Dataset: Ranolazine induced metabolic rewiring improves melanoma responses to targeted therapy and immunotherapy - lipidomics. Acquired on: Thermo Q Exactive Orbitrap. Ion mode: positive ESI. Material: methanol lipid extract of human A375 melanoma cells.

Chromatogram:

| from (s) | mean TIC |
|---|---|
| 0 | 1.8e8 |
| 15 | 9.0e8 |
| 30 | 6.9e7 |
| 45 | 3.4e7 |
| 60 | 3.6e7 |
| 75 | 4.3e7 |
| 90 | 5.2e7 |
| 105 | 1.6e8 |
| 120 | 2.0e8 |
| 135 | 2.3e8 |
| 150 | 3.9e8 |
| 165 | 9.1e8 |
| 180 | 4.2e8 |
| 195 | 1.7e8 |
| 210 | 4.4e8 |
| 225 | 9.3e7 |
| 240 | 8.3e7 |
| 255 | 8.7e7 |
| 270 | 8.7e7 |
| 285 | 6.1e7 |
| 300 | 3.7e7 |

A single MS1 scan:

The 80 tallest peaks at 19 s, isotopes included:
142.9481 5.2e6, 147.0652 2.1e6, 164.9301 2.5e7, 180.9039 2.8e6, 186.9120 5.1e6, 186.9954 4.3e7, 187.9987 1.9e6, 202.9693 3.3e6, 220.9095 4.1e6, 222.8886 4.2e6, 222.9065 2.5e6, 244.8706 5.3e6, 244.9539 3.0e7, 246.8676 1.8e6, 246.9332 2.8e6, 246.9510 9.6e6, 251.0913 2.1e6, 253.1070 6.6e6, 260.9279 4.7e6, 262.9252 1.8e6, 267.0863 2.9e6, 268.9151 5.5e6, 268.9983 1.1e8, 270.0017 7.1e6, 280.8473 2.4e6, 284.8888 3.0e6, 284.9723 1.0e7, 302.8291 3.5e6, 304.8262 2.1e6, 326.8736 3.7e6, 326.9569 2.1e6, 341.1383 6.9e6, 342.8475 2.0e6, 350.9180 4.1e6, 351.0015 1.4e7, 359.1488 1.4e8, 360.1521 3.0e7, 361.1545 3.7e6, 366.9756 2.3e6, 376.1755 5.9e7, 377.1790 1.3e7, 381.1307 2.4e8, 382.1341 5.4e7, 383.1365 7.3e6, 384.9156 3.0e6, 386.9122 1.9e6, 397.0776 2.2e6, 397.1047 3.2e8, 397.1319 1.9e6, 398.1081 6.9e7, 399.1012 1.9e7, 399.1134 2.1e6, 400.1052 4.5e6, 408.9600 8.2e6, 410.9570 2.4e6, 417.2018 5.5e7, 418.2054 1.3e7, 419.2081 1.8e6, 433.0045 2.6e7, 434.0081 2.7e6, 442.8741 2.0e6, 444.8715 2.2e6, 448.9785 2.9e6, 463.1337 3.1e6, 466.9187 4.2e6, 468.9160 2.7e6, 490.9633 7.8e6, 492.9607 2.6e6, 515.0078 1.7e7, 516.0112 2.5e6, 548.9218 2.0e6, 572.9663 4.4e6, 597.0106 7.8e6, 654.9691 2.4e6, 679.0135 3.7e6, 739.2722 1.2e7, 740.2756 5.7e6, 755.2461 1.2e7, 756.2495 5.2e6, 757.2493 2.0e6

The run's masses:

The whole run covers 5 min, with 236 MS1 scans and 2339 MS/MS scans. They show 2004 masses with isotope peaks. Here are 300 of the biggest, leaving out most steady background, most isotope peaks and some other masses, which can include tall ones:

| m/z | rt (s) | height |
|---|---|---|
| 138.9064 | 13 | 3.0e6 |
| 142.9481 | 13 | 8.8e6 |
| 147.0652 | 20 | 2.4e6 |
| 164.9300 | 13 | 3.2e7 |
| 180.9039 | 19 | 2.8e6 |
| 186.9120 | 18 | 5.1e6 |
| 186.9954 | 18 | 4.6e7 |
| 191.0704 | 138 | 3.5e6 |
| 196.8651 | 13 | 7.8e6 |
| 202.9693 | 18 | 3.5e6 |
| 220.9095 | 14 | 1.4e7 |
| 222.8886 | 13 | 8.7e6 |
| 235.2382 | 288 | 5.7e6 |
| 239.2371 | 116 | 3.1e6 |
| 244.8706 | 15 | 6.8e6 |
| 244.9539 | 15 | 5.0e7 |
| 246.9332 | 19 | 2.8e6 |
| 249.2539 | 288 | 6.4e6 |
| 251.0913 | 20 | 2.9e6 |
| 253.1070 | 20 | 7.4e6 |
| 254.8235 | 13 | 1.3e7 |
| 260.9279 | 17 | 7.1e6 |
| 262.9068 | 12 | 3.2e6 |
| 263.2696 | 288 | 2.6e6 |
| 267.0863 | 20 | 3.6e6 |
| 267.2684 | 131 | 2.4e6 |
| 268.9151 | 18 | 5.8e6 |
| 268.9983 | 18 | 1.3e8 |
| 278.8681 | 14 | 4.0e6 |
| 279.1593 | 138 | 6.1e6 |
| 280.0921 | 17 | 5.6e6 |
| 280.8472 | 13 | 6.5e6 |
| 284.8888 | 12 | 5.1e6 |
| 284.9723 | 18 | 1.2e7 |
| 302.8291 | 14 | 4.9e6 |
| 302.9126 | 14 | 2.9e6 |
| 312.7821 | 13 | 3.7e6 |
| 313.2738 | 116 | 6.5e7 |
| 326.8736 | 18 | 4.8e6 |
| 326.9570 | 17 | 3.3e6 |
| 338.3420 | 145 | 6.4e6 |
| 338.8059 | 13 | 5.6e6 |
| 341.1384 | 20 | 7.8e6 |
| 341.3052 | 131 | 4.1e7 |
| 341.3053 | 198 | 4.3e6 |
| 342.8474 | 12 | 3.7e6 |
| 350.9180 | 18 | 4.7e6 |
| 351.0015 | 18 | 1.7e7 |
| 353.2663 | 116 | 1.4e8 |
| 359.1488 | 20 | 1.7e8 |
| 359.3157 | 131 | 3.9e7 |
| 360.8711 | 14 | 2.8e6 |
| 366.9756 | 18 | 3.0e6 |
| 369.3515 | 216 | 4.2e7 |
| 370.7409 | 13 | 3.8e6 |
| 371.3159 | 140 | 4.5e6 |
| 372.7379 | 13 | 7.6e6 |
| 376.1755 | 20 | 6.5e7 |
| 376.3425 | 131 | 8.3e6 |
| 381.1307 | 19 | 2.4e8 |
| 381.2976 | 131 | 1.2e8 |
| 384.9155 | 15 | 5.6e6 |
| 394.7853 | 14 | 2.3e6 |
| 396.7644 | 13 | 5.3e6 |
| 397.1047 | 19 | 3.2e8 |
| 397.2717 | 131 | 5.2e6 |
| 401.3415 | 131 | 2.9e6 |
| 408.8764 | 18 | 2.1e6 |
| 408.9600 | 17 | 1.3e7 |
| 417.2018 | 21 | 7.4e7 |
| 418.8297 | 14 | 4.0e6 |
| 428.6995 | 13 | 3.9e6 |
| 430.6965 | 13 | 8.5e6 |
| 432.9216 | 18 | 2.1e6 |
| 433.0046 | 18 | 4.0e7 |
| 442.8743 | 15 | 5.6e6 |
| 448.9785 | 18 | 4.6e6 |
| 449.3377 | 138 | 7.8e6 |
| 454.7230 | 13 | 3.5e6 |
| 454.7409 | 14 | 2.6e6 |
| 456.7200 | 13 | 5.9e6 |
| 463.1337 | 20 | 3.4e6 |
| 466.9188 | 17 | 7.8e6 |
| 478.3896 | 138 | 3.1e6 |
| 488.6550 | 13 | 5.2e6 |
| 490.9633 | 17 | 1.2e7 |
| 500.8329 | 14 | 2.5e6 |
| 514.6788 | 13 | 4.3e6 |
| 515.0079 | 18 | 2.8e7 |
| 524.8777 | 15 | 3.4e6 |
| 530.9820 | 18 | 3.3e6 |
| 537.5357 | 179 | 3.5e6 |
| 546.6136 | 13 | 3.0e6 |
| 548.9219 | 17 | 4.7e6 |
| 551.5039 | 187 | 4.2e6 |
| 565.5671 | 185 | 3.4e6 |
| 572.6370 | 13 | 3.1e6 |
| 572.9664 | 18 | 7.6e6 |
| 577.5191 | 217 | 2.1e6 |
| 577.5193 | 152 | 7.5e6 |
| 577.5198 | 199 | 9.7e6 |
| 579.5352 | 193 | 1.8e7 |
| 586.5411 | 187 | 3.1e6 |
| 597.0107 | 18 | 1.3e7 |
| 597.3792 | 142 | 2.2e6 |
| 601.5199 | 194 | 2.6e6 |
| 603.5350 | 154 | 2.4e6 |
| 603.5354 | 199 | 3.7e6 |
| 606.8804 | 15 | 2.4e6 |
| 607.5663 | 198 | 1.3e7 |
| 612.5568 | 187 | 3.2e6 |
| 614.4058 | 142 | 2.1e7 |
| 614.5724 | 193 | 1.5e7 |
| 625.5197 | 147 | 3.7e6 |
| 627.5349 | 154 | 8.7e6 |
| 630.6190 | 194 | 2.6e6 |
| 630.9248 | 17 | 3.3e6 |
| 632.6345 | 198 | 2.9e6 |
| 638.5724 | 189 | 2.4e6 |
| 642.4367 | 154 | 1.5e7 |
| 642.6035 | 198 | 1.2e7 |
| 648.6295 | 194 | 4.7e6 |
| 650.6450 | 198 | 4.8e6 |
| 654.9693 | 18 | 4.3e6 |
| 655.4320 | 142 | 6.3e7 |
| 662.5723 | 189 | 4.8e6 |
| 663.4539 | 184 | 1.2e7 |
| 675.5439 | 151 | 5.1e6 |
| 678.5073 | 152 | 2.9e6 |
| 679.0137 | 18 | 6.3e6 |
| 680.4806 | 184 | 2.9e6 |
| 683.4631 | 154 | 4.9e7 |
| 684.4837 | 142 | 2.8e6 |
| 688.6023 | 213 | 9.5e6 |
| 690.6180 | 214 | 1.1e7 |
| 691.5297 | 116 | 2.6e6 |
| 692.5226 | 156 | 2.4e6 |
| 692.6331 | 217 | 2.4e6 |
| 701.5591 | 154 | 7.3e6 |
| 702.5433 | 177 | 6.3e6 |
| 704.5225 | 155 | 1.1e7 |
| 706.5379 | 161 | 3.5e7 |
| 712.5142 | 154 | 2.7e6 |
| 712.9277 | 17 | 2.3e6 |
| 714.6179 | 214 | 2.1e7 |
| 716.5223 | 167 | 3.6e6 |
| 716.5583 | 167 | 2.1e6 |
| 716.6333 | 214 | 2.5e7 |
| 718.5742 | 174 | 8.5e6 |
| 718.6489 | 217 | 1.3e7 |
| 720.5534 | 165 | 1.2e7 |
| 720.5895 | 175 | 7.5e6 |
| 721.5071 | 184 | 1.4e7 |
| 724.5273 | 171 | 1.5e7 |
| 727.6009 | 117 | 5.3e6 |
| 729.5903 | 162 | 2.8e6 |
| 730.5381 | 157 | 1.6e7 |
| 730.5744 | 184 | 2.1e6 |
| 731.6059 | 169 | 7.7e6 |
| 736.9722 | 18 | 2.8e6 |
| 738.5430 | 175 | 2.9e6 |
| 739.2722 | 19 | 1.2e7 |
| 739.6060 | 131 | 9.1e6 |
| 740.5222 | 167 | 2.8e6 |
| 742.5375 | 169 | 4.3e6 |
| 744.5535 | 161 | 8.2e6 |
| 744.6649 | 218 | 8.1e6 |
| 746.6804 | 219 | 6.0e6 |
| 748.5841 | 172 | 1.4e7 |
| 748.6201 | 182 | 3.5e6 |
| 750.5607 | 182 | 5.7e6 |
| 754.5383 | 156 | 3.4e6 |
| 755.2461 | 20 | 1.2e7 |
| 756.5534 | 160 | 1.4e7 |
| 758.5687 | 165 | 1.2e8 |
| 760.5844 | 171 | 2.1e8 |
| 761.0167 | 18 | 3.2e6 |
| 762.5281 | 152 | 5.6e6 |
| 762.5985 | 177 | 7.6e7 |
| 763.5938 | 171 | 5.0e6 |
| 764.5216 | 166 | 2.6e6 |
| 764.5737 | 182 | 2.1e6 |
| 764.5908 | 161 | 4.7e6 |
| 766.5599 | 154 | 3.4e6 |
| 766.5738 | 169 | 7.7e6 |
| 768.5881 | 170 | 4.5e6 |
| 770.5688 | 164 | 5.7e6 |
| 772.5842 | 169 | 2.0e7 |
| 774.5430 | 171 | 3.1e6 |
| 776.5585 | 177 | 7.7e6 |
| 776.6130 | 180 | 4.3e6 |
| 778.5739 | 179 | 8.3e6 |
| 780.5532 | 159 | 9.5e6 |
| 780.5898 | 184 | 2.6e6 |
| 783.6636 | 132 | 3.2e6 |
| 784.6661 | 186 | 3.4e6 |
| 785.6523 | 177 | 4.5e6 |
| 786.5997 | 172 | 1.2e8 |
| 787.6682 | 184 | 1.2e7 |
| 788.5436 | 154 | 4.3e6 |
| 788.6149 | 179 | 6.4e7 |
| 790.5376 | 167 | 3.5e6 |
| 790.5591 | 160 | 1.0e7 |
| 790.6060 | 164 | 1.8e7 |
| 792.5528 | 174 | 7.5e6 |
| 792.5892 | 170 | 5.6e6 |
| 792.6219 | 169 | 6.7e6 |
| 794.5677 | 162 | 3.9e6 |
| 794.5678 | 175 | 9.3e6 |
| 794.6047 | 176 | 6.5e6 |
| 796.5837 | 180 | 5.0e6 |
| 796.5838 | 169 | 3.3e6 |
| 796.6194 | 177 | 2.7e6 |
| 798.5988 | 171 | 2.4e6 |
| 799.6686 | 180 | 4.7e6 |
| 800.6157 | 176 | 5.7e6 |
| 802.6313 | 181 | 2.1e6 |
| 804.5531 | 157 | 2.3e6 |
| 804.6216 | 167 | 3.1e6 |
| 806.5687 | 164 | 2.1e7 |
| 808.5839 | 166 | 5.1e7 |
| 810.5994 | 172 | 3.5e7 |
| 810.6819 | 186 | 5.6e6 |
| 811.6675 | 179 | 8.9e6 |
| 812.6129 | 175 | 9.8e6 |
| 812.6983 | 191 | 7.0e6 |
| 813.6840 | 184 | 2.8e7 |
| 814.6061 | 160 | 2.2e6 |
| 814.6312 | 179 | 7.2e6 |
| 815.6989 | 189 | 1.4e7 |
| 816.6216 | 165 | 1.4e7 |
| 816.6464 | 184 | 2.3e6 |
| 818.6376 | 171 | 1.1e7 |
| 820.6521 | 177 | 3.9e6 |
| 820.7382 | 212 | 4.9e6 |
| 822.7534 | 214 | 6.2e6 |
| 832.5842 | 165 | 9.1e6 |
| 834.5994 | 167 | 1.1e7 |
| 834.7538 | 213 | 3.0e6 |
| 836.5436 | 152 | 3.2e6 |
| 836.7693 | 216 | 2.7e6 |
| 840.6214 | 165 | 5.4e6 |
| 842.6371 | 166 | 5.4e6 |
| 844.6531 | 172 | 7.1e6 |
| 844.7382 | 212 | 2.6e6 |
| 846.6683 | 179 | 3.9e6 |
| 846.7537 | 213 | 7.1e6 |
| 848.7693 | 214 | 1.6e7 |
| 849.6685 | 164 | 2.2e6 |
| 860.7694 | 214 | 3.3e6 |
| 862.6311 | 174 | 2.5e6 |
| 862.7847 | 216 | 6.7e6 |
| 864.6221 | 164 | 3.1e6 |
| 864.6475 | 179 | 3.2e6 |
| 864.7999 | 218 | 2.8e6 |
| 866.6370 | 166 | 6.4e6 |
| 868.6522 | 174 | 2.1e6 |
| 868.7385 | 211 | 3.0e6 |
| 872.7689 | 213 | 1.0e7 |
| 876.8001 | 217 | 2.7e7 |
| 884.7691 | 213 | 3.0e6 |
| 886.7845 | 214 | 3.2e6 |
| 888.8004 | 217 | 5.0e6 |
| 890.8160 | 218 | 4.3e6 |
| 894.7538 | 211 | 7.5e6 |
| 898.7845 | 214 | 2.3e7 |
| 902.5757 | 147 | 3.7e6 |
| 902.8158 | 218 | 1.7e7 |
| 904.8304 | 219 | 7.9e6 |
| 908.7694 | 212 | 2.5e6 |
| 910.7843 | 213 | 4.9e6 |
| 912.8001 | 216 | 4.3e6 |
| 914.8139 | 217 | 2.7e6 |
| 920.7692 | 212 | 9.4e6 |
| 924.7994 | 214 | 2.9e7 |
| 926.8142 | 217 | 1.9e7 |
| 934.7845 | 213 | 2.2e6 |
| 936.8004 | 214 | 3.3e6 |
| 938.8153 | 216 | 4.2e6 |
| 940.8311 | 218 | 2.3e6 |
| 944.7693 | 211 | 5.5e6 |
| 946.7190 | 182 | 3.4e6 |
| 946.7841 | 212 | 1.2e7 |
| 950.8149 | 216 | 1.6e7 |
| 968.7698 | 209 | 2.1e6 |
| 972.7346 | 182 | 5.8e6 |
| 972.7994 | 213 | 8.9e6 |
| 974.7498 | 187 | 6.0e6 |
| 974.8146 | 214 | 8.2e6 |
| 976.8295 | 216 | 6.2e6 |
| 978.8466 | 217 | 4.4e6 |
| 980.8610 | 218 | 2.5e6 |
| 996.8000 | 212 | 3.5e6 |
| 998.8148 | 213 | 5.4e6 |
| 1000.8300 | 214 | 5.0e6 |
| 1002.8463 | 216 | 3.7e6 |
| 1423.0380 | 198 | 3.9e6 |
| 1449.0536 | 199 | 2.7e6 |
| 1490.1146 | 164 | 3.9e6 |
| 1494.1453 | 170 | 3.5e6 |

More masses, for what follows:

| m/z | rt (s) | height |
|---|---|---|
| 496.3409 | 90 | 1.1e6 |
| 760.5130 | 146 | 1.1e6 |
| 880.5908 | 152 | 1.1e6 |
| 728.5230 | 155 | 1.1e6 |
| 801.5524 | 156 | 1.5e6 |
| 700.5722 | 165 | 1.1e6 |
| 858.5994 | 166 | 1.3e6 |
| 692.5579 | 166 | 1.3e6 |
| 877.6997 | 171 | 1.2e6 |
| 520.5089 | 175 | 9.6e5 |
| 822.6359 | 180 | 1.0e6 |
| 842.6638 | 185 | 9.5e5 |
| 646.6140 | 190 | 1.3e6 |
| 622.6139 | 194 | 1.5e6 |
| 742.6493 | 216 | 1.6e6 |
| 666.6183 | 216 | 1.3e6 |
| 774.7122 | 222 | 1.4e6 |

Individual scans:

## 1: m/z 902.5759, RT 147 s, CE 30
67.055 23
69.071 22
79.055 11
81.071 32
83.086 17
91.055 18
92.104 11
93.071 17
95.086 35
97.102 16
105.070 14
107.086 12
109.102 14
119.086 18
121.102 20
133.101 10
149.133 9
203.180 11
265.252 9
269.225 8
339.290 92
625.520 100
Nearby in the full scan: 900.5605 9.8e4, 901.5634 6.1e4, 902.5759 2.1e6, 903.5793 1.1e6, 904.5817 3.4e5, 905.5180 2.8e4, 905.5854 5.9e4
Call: Peaks explained: 339.290 C21H39O3+, 121.102 C9H13+, 95.086 C7H11+, 81.071 C6H9+, 69.071 C5H9+, 67.055 C5H7+. Fragments are those of a phosphatidylinositol. Mass fits PI 38:5, C47H81O13P, as [M+NH4]+. Only the total of carbons and double bonds is known.

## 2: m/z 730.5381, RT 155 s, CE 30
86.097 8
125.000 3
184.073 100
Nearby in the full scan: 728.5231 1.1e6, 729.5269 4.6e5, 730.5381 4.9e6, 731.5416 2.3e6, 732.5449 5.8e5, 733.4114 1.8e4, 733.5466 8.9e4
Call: Fragment formulas: 184.073 C5H15NO4P+, 86.097 C5H12N+. PC 32:2, C40H76NO8P, [M+H]+; phosphatidylcholine by its class-specific fragments.

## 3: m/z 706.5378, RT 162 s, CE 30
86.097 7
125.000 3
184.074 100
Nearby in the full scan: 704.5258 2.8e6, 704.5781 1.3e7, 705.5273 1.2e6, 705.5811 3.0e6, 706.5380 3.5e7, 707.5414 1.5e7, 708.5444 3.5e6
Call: [M+H]+ of PC 30:0, C38H76NO8P. (p = 0.93)

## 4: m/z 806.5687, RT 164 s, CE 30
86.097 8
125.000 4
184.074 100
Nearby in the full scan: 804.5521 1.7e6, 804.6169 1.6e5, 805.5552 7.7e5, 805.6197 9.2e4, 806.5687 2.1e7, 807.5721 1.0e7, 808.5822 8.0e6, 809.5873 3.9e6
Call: Assigned product ions: 184.074 C5H15NO4P+, 125.000 C2H6O4P+, 86.097 C5H12N+. [M+H]+ of PC 38:6, C46H80NO8P. (p = 0.98)

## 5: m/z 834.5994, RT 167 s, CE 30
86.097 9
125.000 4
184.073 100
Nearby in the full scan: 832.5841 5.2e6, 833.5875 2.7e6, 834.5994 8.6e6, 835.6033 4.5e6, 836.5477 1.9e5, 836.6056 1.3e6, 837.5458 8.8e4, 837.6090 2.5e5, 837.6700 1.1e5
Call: Assigned ions: 184.073 C5H15NO4P+, 86.097 C5H12N+. [M+H]+ of PC 40:6, C48H84NO8P (rule-based lipid annotation).

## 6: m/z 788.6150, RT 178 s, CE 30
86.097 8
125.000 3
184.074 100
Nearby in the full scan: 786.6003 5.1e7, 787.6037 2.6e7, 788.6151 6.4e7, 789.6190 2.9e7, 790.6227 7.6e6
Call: Assigned ions: 184.074 C5H15NO4P+, 86.097 C5H12N+. Level 3: PC 36:1 | C44H86NO8P | [M+H]+.

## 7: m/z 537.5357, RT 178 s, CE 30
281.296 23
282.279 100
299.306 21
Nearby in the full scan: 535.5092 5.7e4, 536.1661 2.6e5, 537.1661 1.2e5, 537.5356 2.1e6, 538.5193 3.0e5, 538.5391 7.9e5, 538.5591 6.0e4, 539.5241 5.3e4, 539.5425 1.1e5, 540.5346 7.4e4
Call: Assigned ions: 299.306 C18H39N2O+, 282.279 C18H36NO+, 281.296 C18H37N2+. Likely N-[2-(hexadecanoylamino)ethyl]hexadecanamide, CCCCCCCCCCCCCCCC(=O)NCCNC(=O)CCCCCCCCCCCCCCC or a close isomer (C34H68N2O2, [M+H]+). (p = 0.73)

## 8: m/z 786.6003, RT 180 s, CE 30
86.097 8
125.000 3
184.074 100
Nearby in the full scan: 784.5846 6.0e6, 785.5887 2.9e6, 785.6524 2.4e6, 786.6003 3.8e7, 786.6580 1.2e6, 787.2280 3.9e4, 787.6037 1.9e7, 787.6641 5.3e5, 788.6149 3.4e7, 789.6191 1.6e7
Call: Peaks explained: 184.074 C5H15NO4P+, 86.097 C5H12N+. Level 3: PC 36:2 | C44H84NO8P | [M+H]+. Sum composition; the individual chains are not resolved.

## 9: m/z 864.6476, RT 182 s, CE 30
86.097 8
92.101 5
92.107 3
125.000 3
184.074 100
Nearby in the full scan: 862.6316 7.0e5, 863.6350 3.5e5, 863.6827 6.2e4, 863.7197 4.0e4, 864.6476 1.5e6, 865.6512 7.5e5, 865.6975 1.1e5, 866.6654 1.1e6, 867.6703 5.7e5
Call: Assigned product ions: 184.074 C5H15NO4P+, 86.097 C5H12N+. PC 42:5, C50H90NO8P, [M+H]+; phosphatidylcholine by its class-specific fragments.

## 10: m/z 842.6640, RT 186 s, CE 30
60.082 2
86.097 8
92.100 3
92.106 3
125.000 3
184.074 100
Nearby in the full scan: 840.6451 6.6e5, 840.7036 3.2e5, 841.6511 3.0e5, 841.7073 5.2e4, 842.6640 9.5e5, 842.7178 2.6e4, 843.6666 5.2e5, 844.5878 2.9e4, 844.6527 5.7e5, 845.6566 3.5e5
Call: Fragments: 184.074 C5H15NO4P+, 86.097 C5H12N+. Level 3: PC 40:2 | C48H92NO8P | [M+H]+.

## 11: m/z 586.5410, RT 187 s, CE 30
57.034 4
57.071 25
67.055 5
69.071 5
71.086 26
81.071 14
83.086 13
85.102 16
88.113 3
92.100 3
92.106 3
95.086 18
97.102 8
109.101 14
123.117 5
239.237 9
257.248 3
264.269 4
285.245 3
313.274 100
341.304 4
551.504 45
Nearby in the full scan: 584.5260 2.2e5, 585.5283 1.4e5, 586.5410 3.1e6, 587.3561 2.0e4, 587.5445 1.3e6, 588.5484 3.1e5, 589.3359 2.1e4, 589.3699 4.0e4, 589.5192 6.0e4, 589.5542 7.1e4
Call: Assigned ions: 551.504 C35H67O4+, 313.274 C19H37O3+. Level 3: DG 16:0_16:0 | C35H68O5 | [M+NH4]+.

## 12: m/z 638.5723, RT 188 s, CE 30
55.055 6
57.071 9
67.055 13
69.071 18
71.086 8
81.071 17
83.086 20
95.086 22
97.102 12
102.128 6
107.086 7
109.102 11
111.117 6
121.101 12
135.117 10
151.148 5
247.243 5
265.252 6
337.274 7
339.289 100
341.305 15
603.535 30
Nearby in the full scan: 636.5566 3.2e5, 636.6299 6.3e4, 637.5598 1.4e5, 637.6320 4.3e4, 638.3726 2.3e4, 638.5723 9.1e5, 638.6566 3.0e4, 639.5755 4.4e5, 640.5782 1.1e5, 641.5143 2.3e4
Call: Fragments: 603.535 C39H71O4+, 95.086 C7H11+. Fragments are those of a diacylglycerol. Mass fits DG 18:1_18:1, C39H72O5, as [M+NH4]+.

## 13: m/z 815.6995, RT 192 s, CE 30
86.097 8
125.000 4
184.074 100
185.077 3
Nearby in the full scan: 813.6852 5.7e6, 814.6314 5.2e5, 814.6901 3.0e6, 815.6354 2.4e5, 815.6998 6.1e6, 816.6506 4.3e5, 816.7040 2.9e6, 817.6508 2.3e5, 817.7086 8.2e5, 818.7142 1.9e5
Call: Fragments: 184.074 C5H15NO4P+, 86.097 C5H12N+. Level 3: SM 42:1;O2 | C47H95N2O6P | [M+H]+.

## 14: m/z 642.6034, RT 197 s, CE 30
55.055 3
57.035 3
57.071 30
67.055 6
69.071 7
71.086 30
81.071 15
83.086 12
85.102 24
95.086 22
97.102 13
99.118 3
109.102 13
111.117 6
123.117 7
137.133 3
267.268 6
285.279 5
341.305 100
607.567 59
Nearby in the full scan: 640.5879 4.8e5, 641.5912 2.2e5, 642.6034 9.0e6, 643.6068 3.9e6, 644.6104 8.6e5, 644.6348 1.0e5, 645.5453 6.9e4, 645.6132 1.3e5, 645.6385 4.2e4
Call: Fragment formulas: 607.567 C39H75O4+, 341.305 C21H41O3+, 57.071 C4H9+. DG 18:0_18:0, C39H76O5, [M+NH4]+; diacylglycerol by its class-specific fragments.

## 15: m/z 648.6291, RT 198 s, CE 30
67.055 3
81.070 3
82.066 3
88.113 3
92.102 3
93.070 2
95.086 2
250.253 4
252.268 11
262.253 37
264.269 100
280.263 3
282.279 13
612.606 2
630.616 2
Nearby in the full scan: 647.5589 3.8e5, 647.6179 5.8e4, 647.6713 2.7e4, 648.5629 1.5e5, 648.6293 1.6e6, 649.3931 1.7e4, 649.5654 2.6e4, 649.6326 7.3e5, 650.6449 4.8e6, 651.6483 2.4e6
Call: [M+H]+ of Cer 42:2;O2, C42H81NO3 (rule-based lipid annotation).

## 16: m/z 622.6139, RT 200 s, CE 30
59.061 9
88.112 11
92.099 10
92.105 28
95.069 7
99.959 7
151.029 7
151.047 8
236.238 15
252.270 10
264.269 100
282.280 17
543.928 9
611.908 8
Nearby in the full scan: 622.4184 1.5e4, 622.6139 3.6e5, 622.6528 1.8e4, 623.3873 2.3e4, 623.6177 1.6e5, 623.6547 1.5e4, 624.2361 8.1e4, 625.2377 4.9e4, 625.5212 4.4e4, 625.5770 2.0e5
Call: Assigned ions: 282.280 C18H36NO+, 264.269 C18H34N+, 236.238 C16H30N+, 88.112 C5H14N+. ceramide; Cer 18:1;O2/22:0; C40H79NO3; [M+H]+.

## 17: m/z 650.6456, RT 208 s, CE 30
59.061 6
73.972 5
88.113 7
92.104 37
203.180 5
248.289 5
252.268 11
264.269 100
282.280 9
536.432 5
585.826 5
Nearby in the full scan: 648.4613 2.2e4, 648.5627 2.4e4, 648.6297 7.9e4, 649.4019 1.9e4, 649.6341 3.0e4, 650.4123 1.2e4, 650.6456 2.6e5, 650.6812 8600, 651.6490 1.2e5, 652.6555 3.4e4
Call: Fragment formulas: 282.280 C18H36NO+, 264.269 C18H34N+, 203.180 C15H23+, 88.113 C5H14N+. The fragments point to ceramide: Cer 18:1;O2/24:0, C42H83NO3, [M+H]+.

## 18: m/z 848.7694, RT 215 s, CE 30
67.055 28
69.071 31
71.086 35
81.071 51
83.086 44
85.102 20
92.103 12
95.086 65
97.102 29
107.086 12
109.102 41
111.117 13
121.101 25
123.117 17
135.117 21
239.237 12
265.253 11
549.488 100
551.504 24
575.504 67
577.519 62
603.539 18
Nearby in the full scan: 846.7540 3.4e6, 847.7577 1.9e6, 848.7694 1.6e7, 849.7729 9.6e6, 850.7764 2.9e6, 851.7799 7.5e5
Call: Fragment formulas: 575.504 C37H67O4+, 549.488 C35H65O4+, 95.086 C7H11+, 81.071 C6H9+. [M+NH4]+ of TG 50:2, C53H98O6 (rule-based lipid annotation).

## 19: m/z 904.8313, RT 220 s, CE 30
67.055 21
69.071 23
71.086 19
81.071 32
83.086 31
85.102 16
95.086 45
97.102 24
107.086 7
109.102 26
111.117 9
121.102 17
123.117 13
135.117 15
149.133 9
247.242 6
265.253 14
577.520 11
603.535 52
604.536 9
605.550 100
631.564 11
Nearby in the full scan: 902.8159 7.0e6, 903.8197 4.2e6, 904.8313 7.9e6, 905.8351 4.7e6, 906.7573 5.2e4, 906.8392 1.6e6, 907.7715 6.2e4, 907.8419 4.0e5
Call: Fragment formulas: 95.086 C7H11+, 81.071 C6H9+. triacylglycerol; TG 54:2; C57H106O6; [M+NH4]+. Only the total of carbons and double bonds is known.

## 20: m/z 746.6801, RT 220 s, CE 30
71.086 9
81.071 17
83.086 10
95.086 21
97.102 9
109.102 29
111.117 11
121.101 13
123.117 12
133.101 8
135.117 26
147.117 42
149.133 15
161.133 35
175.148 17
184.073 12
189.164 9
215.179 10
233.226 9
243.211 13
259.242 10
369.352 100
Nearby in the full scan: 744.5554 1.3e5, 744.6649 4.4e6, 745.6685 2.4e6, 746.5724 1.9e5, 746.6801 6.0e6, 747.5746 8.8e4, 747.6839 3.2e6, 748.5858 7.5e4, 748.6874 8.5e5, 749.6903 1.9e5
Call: Fragment formulas: 369.352 C27H45+, 161.133 C12H17+, 147.117 C11H15+, 135.117 C10H15+, 109.102 C8H13+, 95.086 C7H11+. Fragments are those of a cholesteryl ester. Mass fits CE 24:4, C51H84O2, as [M+NH4]+. The chain is known only by its carbons and double bonds.

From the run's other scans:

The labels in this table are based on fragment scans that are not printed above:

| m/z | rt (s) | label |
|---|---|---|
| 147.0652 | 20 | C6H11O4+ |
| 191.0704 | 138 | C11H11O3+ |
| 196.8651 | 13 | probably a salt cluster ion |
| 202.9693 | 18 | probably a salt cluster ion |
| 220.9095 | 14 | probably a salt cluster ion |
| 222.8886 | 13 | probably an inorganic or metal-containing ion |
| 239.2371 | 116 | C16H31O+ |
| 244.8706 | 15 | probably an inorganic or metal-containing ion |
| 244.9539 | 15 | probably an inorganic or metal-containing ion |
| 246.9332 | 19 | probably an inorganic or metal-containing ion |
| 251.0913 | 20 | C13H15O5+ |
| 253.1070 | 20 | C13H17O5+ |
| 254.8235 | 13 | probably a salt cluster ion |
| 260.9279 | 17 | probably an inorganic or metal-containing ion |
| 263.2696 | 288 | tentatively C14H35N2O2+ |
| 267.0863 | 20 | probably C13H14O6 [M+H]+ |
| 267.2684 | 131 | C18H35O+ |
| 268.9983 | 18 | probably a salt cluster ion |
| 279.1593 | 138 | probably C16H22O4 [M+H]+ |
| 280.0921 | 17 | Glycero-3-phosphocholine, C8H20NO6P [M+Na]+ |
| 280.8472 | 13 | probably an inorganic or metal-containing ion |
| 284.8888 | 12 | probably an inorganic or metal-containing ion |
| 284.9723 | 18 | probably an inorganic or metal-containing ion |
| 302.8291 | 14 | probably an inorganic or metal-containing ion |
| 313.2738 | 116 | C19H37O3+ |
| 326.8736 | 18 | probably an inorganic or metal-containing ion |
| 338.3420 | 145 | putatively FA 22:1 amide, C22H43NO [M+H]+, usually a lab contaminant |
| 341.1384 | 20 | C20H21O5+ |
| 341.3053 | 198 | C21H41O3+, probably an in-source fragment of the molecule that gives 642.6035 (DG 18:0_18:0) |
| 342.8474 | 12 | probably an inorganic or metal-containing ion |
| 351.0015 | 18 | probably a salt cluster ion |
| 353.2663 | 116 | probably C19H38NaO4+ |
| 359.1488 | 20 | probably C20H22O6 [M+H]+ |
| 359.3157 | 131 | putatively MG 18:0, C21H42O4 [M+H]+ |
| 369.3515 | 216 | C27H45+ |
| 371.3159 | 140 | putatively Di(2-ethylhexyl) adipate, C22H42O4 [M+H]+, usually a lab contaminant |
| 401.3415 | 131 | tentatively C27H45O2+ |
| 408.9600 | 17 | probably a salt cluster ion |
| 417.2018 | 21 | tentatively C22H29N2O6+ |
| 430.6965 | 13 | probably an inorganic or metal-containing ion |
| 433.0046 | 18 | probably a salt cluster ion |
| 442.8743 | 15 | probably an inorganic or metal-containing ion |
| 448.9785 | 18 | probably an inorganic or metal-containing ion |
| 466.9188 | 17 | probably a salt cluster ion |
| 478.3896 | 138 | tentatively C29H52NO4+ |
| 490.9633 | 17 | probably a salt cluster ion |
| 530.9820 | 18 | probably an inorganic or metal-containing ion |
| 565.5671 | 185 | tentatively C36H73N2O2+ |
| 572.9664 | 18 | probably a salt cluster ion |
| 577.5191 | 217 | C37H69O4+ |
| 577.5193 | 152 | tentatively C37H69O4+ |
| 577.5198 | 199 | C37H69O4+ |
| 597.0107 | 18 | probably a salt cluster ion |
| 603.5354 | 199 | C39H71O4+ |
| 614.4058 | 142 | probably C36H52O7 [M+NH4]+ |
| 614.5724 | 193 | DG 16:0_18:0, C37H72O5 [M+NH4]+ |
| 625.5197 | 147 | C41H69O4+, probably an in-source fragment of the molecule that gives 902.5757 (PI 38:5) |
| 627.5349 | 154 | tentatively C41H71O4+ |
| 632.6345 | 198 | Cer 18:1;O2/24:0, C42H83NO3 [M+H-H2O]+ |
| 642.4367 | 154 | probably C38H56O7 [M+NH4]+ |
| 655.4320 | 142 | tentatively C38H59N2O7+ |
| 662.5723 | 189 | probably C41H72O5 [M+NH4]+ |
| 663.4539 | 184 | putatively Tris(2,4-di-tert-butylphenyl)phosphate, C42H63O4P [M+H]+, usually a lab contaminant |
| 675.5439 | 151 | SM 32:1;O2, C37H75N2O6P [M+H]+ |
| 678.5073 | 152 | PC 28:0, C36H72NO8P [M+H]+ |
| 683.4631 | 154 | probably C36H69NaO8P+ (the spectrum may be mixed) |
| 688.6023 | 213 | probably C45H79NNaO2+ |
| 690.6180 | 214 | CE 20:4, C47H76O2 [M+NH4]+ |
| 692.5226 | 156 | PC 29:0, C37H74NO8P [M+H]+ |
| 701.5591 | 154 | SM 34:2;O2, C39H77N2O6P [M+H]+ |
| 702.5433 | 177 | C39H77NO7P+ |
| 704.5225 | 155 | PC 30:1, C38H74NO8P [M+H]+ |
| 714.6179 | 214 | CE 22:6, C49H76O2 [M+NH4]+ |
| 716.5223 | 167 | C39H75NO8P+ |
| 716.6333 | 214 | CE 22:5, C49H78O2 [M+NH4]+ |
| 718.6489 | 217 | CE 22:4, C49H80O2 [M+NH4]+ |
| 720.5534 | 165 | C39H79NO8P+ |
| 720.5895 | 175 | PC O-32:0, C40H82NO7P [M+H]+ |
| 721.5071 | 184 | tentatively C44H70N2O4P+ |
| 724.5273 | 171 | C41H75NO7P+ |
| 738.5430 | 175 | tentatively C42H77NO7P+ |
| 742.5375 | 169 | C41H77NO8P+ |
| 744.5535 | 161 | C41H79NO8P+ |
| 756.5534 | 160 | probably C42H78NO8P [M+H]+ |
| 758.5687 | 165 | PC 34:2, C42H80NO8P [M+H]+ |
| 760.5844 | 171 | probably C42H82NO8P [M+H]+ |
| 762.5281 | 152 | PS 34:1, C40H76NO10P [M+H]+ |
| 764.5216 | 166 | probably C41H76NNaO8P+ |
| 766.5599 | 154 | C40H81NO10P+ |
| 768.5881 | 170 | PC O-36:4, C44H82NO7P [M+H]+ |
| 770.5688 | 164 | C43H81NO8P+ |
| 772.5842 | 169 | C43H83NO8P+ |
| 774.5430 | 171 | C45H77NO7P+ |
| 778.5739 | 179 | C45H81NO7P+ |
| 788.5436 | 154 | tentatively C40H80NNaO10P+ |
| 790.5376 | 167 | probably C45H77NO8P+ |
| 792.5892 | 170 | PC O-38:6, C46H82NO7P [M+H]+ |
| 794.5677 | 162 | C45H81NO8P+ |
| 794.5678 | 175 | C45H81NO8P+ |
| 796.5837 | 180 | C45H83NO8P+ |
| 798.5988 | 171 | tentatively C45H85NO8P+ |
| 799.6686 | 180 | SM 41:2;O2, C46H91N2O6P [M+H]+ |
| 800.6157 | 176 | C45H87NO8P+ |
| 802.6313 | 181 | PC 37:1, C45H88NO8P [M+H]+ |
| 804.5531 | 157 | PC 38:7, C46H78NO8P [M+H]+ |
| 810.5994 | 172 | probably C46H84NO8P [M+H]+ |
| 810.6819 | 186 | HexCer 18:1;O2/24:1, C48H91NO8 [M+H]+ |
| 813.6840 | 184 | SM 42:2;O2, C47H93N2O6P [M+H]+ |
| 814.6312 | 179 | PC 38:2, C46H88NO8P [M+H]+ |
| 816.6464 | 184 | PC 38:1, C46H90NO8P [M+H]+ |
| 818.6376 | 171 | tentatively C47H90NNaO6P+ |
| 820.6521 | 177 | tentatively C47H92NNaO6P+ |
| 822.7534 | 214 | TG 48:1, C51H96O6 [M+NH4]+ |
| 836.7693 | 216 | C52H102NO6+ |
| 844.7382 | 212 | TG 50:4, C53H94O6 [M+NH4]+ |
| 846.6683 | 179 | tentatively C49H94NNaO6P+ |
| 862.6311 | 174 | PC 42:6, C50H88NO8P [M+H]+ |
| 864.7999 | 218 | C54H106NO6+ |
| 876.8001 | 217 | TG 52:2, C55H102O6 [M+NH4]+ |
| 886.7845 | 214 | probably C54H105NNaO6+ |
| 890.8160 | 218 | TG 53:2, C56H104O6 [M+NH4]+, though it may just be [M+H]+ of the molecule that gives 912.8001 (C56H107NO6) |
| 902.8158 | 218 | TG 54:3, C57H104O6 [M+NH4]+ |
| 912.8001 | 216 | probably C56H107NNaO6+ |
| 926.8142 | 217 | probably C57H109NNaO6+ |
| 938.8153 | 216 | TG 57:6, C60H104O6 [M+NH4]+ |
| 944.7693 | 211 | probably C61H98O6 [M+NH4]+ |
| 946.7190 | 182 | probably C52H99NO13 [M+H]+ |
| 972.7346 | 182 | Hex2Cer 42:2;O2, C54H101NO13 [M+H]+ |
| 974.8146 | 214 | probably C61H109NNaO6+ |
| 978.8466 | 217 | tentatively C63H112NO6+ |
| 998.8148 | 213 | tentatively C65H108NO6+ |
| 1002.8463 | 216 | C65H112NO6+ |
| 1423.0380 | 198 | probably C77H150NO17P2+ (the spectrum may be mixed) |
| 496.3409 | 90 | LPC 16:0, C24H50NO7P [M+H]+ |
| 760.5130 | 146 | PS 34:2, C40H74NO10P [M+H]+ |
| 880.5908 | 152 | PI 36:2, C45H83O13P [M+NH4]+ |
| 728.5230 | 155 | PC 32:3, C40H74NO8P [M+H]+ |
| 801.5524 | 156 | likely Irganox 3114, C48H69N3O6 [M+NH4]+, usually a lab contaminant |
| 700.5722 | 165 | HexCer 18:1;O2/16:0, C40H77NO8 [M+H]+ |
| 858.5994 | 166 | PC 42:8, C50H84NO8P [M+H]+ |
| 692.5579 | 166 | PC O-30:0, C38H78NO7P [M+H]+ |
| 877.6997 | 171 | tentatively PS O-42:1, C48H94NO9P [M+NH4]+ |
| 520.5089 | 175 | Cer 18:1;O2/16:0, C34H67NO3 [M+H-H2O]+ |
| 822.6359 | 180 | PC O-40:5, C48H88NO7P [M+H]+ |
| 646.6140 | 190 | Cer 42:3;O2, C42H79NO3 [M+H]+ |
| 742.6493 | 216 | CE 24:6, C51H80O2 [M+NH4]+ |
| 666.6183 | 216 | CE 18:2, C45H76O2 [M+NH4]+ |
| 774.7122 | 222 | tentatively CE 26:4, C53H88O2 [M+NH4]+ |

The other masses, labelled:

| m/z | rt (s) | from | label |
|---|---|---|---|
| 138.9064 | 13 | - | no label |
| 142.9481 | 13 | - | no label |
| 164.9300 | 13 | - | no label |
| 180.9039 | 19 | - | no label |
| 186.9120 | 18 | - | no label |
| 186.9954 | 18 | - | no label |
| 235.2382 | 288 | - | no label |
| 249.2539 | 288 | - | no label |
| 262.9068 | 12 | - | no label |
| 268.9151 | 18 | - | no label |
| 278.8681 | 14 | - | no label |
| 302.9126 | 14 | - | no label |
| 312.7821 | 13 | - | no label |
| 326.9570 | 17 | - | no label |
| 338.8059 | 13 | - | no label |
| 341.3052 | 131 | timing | probably [M+H-H2O]+ of the molecule that gives 359.3157 (putatively MG 18:0) |
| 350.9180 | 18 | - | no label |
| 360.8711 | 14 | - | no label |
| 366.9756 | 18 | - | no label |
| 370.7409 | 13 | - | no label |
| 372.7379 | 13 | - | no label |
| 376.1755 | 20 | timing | probably [M+NH4]+ of the molecule that gives 359.1488 (C20H22O6) |
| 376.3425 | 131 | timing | probably [M+NH4]+ of the molecule that gives 359.3157 (putatively MG 18:0) |
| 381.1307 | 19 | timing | probably [M+Na]+ of the molecule that gives 359.1488 (C20H22O6) |
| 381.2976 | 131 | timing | probably [M+Na]+ of the molecule that gives 359.3157 (putatively MG 18:0) |
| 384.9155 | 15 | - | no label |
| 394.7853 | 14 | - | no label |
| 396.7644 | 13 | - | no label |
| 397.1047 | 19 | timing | probably [M+K]+ of the molecule that gives 359.1488 (C20H22O6) |
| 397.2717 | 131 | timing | probably [M+K]+ of the molecule that gives 359.3157 (putatively MG 18:0) |
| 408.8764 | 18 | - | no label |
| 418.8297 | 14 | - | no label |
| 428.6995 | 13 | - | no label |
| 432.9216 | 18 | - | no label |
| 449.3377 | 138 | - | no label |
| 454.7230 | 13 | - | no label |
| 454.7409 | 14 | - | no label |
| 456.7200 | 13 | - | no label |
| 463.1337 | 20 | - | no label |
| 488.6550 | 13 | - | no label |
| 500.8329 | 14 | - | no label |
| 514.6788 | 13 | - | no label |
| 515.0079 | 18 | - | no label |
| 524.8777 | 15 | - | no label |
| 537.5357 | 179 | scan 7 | likely N-[2-(hexadecanoylamino)ethyl]hexadecanamide or an isomer, C34H68N2O2 [M+H]+, usually a lab contaminant |
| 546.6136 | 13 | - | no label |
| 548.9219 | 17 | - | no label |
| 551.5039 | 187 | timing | probably [M+H-H2O]+ of the molecule that gives 586.5411 (DG 16:0_16:0) |
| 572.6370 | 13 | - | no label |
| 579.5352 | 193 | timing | probably [M+H-H2O]+ of the molecule that gives 614.5724 (DG 16:0_18:0) |
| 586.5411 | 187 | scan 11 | DG 16:0_16:0, C35H68O5 [M+NH4]+ |
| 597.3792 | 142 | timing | probably [M+H]+ of the molecule that gives 614.4058 (C36H52O7) |
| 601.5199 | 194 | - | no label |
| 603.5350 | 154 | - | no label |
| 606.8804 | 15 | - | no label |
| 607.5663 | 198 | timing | probably [M+H-H2O]+ of the molecule that gives 642.6035 (DG 18:0_18:0) |
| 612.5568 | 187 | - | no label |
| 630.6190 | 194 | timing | probably [M+H-H2O]+ of the molecule that gives 648.6295 (Cer 42:2;O2) |
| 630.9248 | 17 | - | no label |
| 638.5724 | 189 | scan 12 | DG 18:1_18:1, C39H72O5 [M+NH4]+ |
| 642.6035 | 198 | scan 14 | DG 18:0_18:0, C39H76O5 [M+NH4]+ |
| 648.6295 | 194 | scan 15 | Cer 42:2;O2, C42H81NO3 [M+H]+ |
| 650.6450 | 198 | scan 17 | Cer 18:1;O2/24:0, C42H83NO3 [M+H]+ |
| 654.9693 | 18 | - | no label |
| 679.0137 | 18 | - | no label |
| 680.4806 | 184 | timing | probably [M+NH4]+ of the molecule that gives 663.4539 (putatively Tris(2,4-di-tert-butylphenyl)phosphate), usually a lab contaminant |
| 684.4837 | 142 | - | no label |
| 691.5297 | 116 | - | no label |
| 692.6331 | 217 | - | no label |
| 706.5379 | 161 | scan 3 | PC 30:0, C38H76NO8P [M+H]+ |
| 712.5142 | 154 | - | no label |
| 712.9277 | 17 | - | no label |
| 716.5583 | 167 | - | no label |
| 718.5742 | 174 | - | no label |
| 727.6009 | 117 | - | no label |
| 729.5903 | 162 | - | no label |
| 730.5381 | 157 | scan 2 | PC 32:2, C40H76NO8P [M+H]+ |
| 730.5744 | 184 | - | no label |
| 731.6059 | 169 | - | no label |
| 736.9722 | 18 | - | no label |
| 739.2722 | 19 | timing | probably [2M+Na]+ of the molecule that gives 359.1488 (C20H22O6) |
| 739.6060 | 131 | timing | probably [2M+Na]+ of the molecule that gives 359.3157 (putatively MG 18:0) |
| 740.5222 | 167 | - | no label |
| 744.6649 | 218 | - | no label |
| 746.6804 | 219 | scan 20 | CE 24:4, C51H84O2 [M+NH4]+ |
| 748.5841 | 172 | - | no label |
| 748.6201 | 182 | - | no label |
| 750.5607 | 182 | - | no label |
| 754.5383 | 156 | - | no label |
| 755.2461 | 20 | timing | probably [2M+K]+ of the molecule that gives 359.1488 (C20H22O6) |
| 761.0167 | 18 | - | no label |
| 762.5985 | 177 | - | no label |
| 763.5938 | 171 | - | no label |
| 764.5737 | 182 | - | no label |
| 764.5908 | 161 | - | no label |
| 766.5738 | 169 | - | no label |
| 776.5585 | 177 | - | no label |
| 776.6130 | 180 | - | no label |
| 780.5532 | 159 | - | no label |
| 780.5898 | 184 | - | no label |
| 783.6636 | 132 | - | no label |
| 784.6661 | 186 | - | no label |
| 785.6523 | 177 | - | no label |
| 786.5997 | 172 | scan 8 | PC 36:2, C44H84NO8P [M+H]+ |
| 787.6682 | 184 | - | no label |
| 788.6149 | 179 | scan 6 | PC 36:1, C44H86NO8P [M+H]+ |
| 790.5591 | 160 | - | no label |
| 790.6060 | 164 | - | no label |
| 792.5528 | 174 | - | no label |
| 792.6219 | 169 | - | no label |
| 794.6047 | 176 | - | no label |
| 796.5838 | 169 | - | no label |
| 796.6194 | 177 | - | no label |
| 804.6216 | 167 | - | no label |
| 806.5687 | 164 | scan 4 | PC 38:6, C46H80NO8P [M+H]+ |
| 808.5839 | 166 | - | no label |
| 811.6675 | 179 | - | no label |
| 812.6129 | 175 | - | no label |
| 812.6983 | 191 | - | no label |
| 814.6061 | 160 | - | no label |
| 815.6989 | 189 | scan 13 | SM 42:1;O2, C47H95N2O6P [M+H]+ |
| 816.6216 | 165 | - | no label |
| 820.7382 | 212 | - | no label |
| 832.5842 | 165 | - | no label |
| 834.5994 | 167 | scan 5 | PC 40:6, C48H84NO8P [M+H]+ |
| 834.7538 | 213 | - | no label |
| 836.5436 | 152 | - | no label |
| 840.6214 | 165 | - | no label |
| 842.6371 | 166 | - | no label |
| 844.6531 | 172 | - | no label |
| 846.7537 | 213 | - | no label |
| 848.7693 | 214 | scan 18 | TG 50:2, C53H98O6 [M+NH4]+ |
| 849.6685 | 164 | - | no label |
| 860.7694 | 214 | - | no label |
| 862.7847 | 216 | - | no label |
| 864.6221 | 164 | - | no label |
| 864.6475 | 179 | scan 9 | PC 42:5, C50H90NO8P [M+H]+ |
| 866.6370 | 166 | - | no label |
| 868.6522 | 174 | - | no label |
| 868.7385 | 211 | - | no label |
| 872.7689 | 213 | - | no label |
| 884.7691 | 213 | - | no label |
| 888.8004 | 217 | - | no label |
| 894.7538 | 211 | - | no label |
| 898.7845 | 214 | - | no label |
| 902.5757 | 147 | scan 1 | PI 38:5, C47H81O13P [M+NH4]+ |
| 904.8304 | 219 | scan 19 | TG 54:2, C57H106O6 [M+NH4]+ |
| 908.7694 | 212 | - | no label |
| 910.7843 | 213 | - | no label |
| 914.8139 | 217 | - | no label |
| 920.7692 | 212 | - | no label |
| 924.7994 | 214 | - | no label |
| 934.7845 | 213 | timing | probably [M+2Na-H]+ of the molecule that gives 912.8001 (C56H107NO6) |
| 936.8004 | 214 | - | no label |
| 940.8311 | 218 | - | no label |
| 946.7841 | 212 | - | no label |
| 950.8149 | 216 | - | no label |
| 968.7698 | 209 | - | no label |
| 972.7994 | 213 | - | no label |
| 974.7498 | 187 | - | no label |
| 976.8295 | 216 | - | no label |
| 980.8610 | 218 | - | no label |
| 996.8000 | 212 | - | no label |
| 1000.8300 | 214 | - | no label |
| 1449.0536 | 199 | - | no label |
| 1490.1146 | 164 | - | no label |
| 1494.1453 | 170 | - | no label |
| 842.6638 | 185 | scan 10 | PC 40:2, C48H92NO8P [M+H]+ |
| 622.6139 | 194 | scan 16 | Cer 18:1;O2/22:0, C40H79NO3 [M+H]+ |

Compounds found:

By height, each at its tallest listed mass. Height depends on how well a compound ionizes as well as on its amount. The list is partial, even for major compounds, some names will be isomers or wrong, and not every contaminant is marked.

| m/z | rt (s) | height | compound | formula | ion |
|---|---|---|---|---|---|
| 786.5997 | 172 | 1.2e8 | PC 36:2 | C44H84NO8P | [M+H]+ |
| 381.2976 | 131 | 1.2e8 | putatively MG 18:0 | C21H42O4 | probably [M+Na]+ |
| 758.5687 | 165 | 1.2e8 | PC 34:2 | C42H80NO8P | [M+H]+ |
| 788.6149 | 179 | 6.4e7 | PC 36:1 | C44H86NO8P | [M+H]+ |
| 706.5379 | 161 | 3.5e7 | PC 30:0 | C38H76NO8P | [M+H]+ |
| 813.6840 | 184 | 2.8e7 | SM 42:2;O2 | C47H93N2O6P | [M+H]+ |
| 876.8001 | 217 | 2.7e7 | TG 52:2 | C55H102O6 | [M+NH4]+ |
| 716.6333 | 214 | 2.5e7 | CE 22:5 | C49H78O2 | [M+NH4]+ |
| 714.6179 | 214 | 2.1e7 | CE 22:6 | C49H76O2 | [M+NH4]+ |
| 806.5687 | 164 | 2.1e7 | PC 38:6 | C46H80NO8P | [M+H]+ |
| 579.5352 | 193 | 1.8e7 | DG 16:0_18:0 | C37H72O5 | probably [M+H-H2O]+ |
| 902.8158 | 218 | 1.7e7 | TG 54:3 | C57H104O6 | [M+NH4]+ |
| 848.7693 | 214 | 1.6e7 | TG 50:2 | C53H98O6 | [M+NH4]+ |
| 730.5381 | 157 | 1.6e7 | PC 32:2 | C40H76NO8P | [M+H]+ |
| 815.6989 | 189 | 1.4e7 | SM 42:1;O2 | C47H95N2O6P | [M+H]+ |
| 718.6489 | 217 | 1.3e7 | CE 22:4 | C49H80O2 | [M+NH4]+ |
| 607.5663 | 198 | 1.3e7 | DG 18:0_18:0 | C39H76O5 | probably [M+H-H2O]+ |
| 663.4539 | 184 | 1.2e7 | putatively Tris(2,4-di-tert-butylphenyl)phosphate, usually a lab contaminant | C42H63O4P | [M+H]+ |
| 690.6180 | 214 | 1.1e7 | CE 20:4 | C47H76O2 | [M+NH4]+ |
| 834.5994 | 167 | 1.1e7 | PC 40:6 | C48H84NO8P | [M+H]+ |
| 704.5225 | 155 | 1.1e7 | PC 30:1 | C38H74NO8P | [M+H]+ |
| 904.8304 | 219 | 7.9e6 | TG 54:2 | C57H106O6 | [M+NH4]+ |
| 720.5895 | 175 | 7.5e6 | PC O-32:0 | C40H82NO7P | [M+H]+ |
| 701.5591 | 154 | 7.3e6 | SM 34:2;O2 | C39H77N2O6P | [M+H]+ |
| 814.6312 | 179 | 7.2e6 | PC 38:2 | C46H88NO8P | [M+H]+ |
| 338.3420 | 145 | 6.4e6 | putatively FA 22:1 amide, usually a lab contaminant | C22H43NO | [M+H]+ |
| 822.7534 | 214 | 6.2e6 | TG 48:1 | C51H96O6 | [M+NH4]+ |
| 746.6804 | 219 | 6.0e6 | CE 24:4 | C51H84O2 | [M+NH4]+ |
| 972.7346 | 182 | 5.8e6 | Hex2Cer 42:2;O2 | C54H101NO13 | [M+H]+ |
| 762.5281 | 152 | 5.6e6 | PS 34:1 | C40H76NO10P | [M+H]+ |
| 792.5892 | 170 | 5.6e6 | PC O-38:6 | C46H82NO7P | [M+H]+ |
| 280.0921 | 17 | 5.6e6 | Glycero-3-phosphocholine | C8H20NO6P | [M+Na]+ |
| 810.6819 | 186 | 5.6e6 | HexCer 18:1;O2/24:1 | C48H91NO8 | [M+H]+ |
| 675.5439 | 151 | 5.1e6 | SM 32:1;O2 | C37H75N2O6P | [M+H]+ |
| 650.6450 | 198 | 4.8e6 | Cer 18:1;O2/24:0 | C42H83NO3 | [M+H]+ |
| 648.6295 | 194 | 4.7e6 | Cer 42:2;O2 | C42H81NO3 | [M+H]+ |
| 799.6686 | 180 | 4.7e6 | SM 41:2;O2 | C46H91N2O6P | [M+H]+ |
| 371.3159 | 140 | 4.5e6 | putatively Di(2-ethylhexyl) adipate, usually a lab contaminant | C22H42O4 | [M+H]+ |
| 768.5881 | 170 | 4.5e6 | PC O-36:4 | C44H82NO7P | [M+H]+ |
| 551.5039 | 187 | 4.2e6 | DG 16:0_16:0 | C35H68O5 | probably [M+H-H2O]+ |
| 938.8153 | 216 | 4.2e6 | TG 57:6 | C60H104O6 | [M+NH4]+ |
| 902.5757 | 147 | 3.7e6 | PI 38:5 | C47H81O13P | [M+NH4]+ |
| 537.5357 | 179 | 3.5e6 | likely N-[2-(hexadecanoylamino)ethyl]hexadecanamide or an isomer, usually a lab contaminant | C34H68N2O2 | [M+H]+ |
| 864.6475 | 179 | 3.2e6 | PC 42:5 | C50H90NO8P | [M+H]+ |
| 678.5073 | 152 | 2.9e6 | PC 28:0 | C36H72NO8P | [M+H]+ |
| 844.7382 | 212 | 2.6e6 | TG 50:4 | C53H94O6 | [M+NH4]+ |
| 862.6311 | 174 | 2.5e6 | PC 42:6 | C50H88NO8P | [M+H]+ |
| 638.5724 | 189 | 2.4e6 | DG 18:1_18:1 | C39H72O5 | [M+NH4]+ |
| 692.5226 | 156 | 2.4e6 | PC 29:0 | C37H74NO8P | [M+H]+ |
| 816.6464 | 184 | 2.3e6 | PC 38:1 | C46H90NO8P | [M+H]+ |
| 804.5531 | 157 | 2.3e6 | PC 38:7 | C46H78NO8P | [M+H]+ |
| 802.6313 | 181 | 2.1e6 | PC 37:1 | C45H88NO8P | [M+H]+ |
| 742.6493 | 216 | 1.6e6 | CE 24:6 | C51H80O2 | [M+NH4]+ |
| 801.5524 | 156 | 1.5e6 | likely Irganox 3114, usually a lab contaminant | C48H69N3O6 | [M+NH4]+ |
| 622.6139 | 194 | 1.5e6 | Cer 18:1;O2/22:0 | C40H79NO3 | [M+H]+ |
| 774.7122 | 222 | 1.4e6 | tentatively CE 26:4 | C53H88O2 | [M+NH4]+ |
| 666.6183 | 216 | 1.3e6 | CE 18:2 | C45H76O2 | [M+NH4]+ |
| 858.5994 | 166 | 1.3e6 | PC 42:8 | C50H84NO8P | [M+H]+ |
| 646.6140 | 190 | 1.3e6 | Cer 42:3;O2 | C42H79NO3 | [M+H]+ |
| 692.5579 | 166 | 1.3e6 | PC O-30:0 | C38H78NO7P | [M+H]+ |
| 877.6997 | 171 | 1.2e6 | tentatively PS O-42:1 | C48H94NO9P | [M+NH4]+ |
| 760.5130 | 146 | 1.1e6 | PS 34:2 | C40H74NO10P | [M+H]+ |
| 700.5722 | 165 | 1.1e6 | HexCer 18:1;O2/16:0 | C40H77NO8 | [M+H]+ |
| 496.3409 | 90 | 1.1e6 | LPC 16:0 | C24H50NO7P | [M+H]+ |
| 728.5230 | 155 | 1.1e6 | PC 32:3 | C40H74NO8P | [M+H]+ |
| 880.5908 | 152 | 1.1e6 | PI 36:2 | C45H83O13P | [M+NH4]+ |
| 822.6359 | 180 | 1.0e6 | PC O-40:5 | C48H88NO7P | [M+H]+ |
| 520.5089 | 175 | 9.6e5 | Cer 18:1;O2/16:0 | C34H67NO3 | [M+H-H2O]+ |
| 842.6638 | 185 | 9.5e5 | PC 40:2 | C48H92NO8P | [M+H]+ |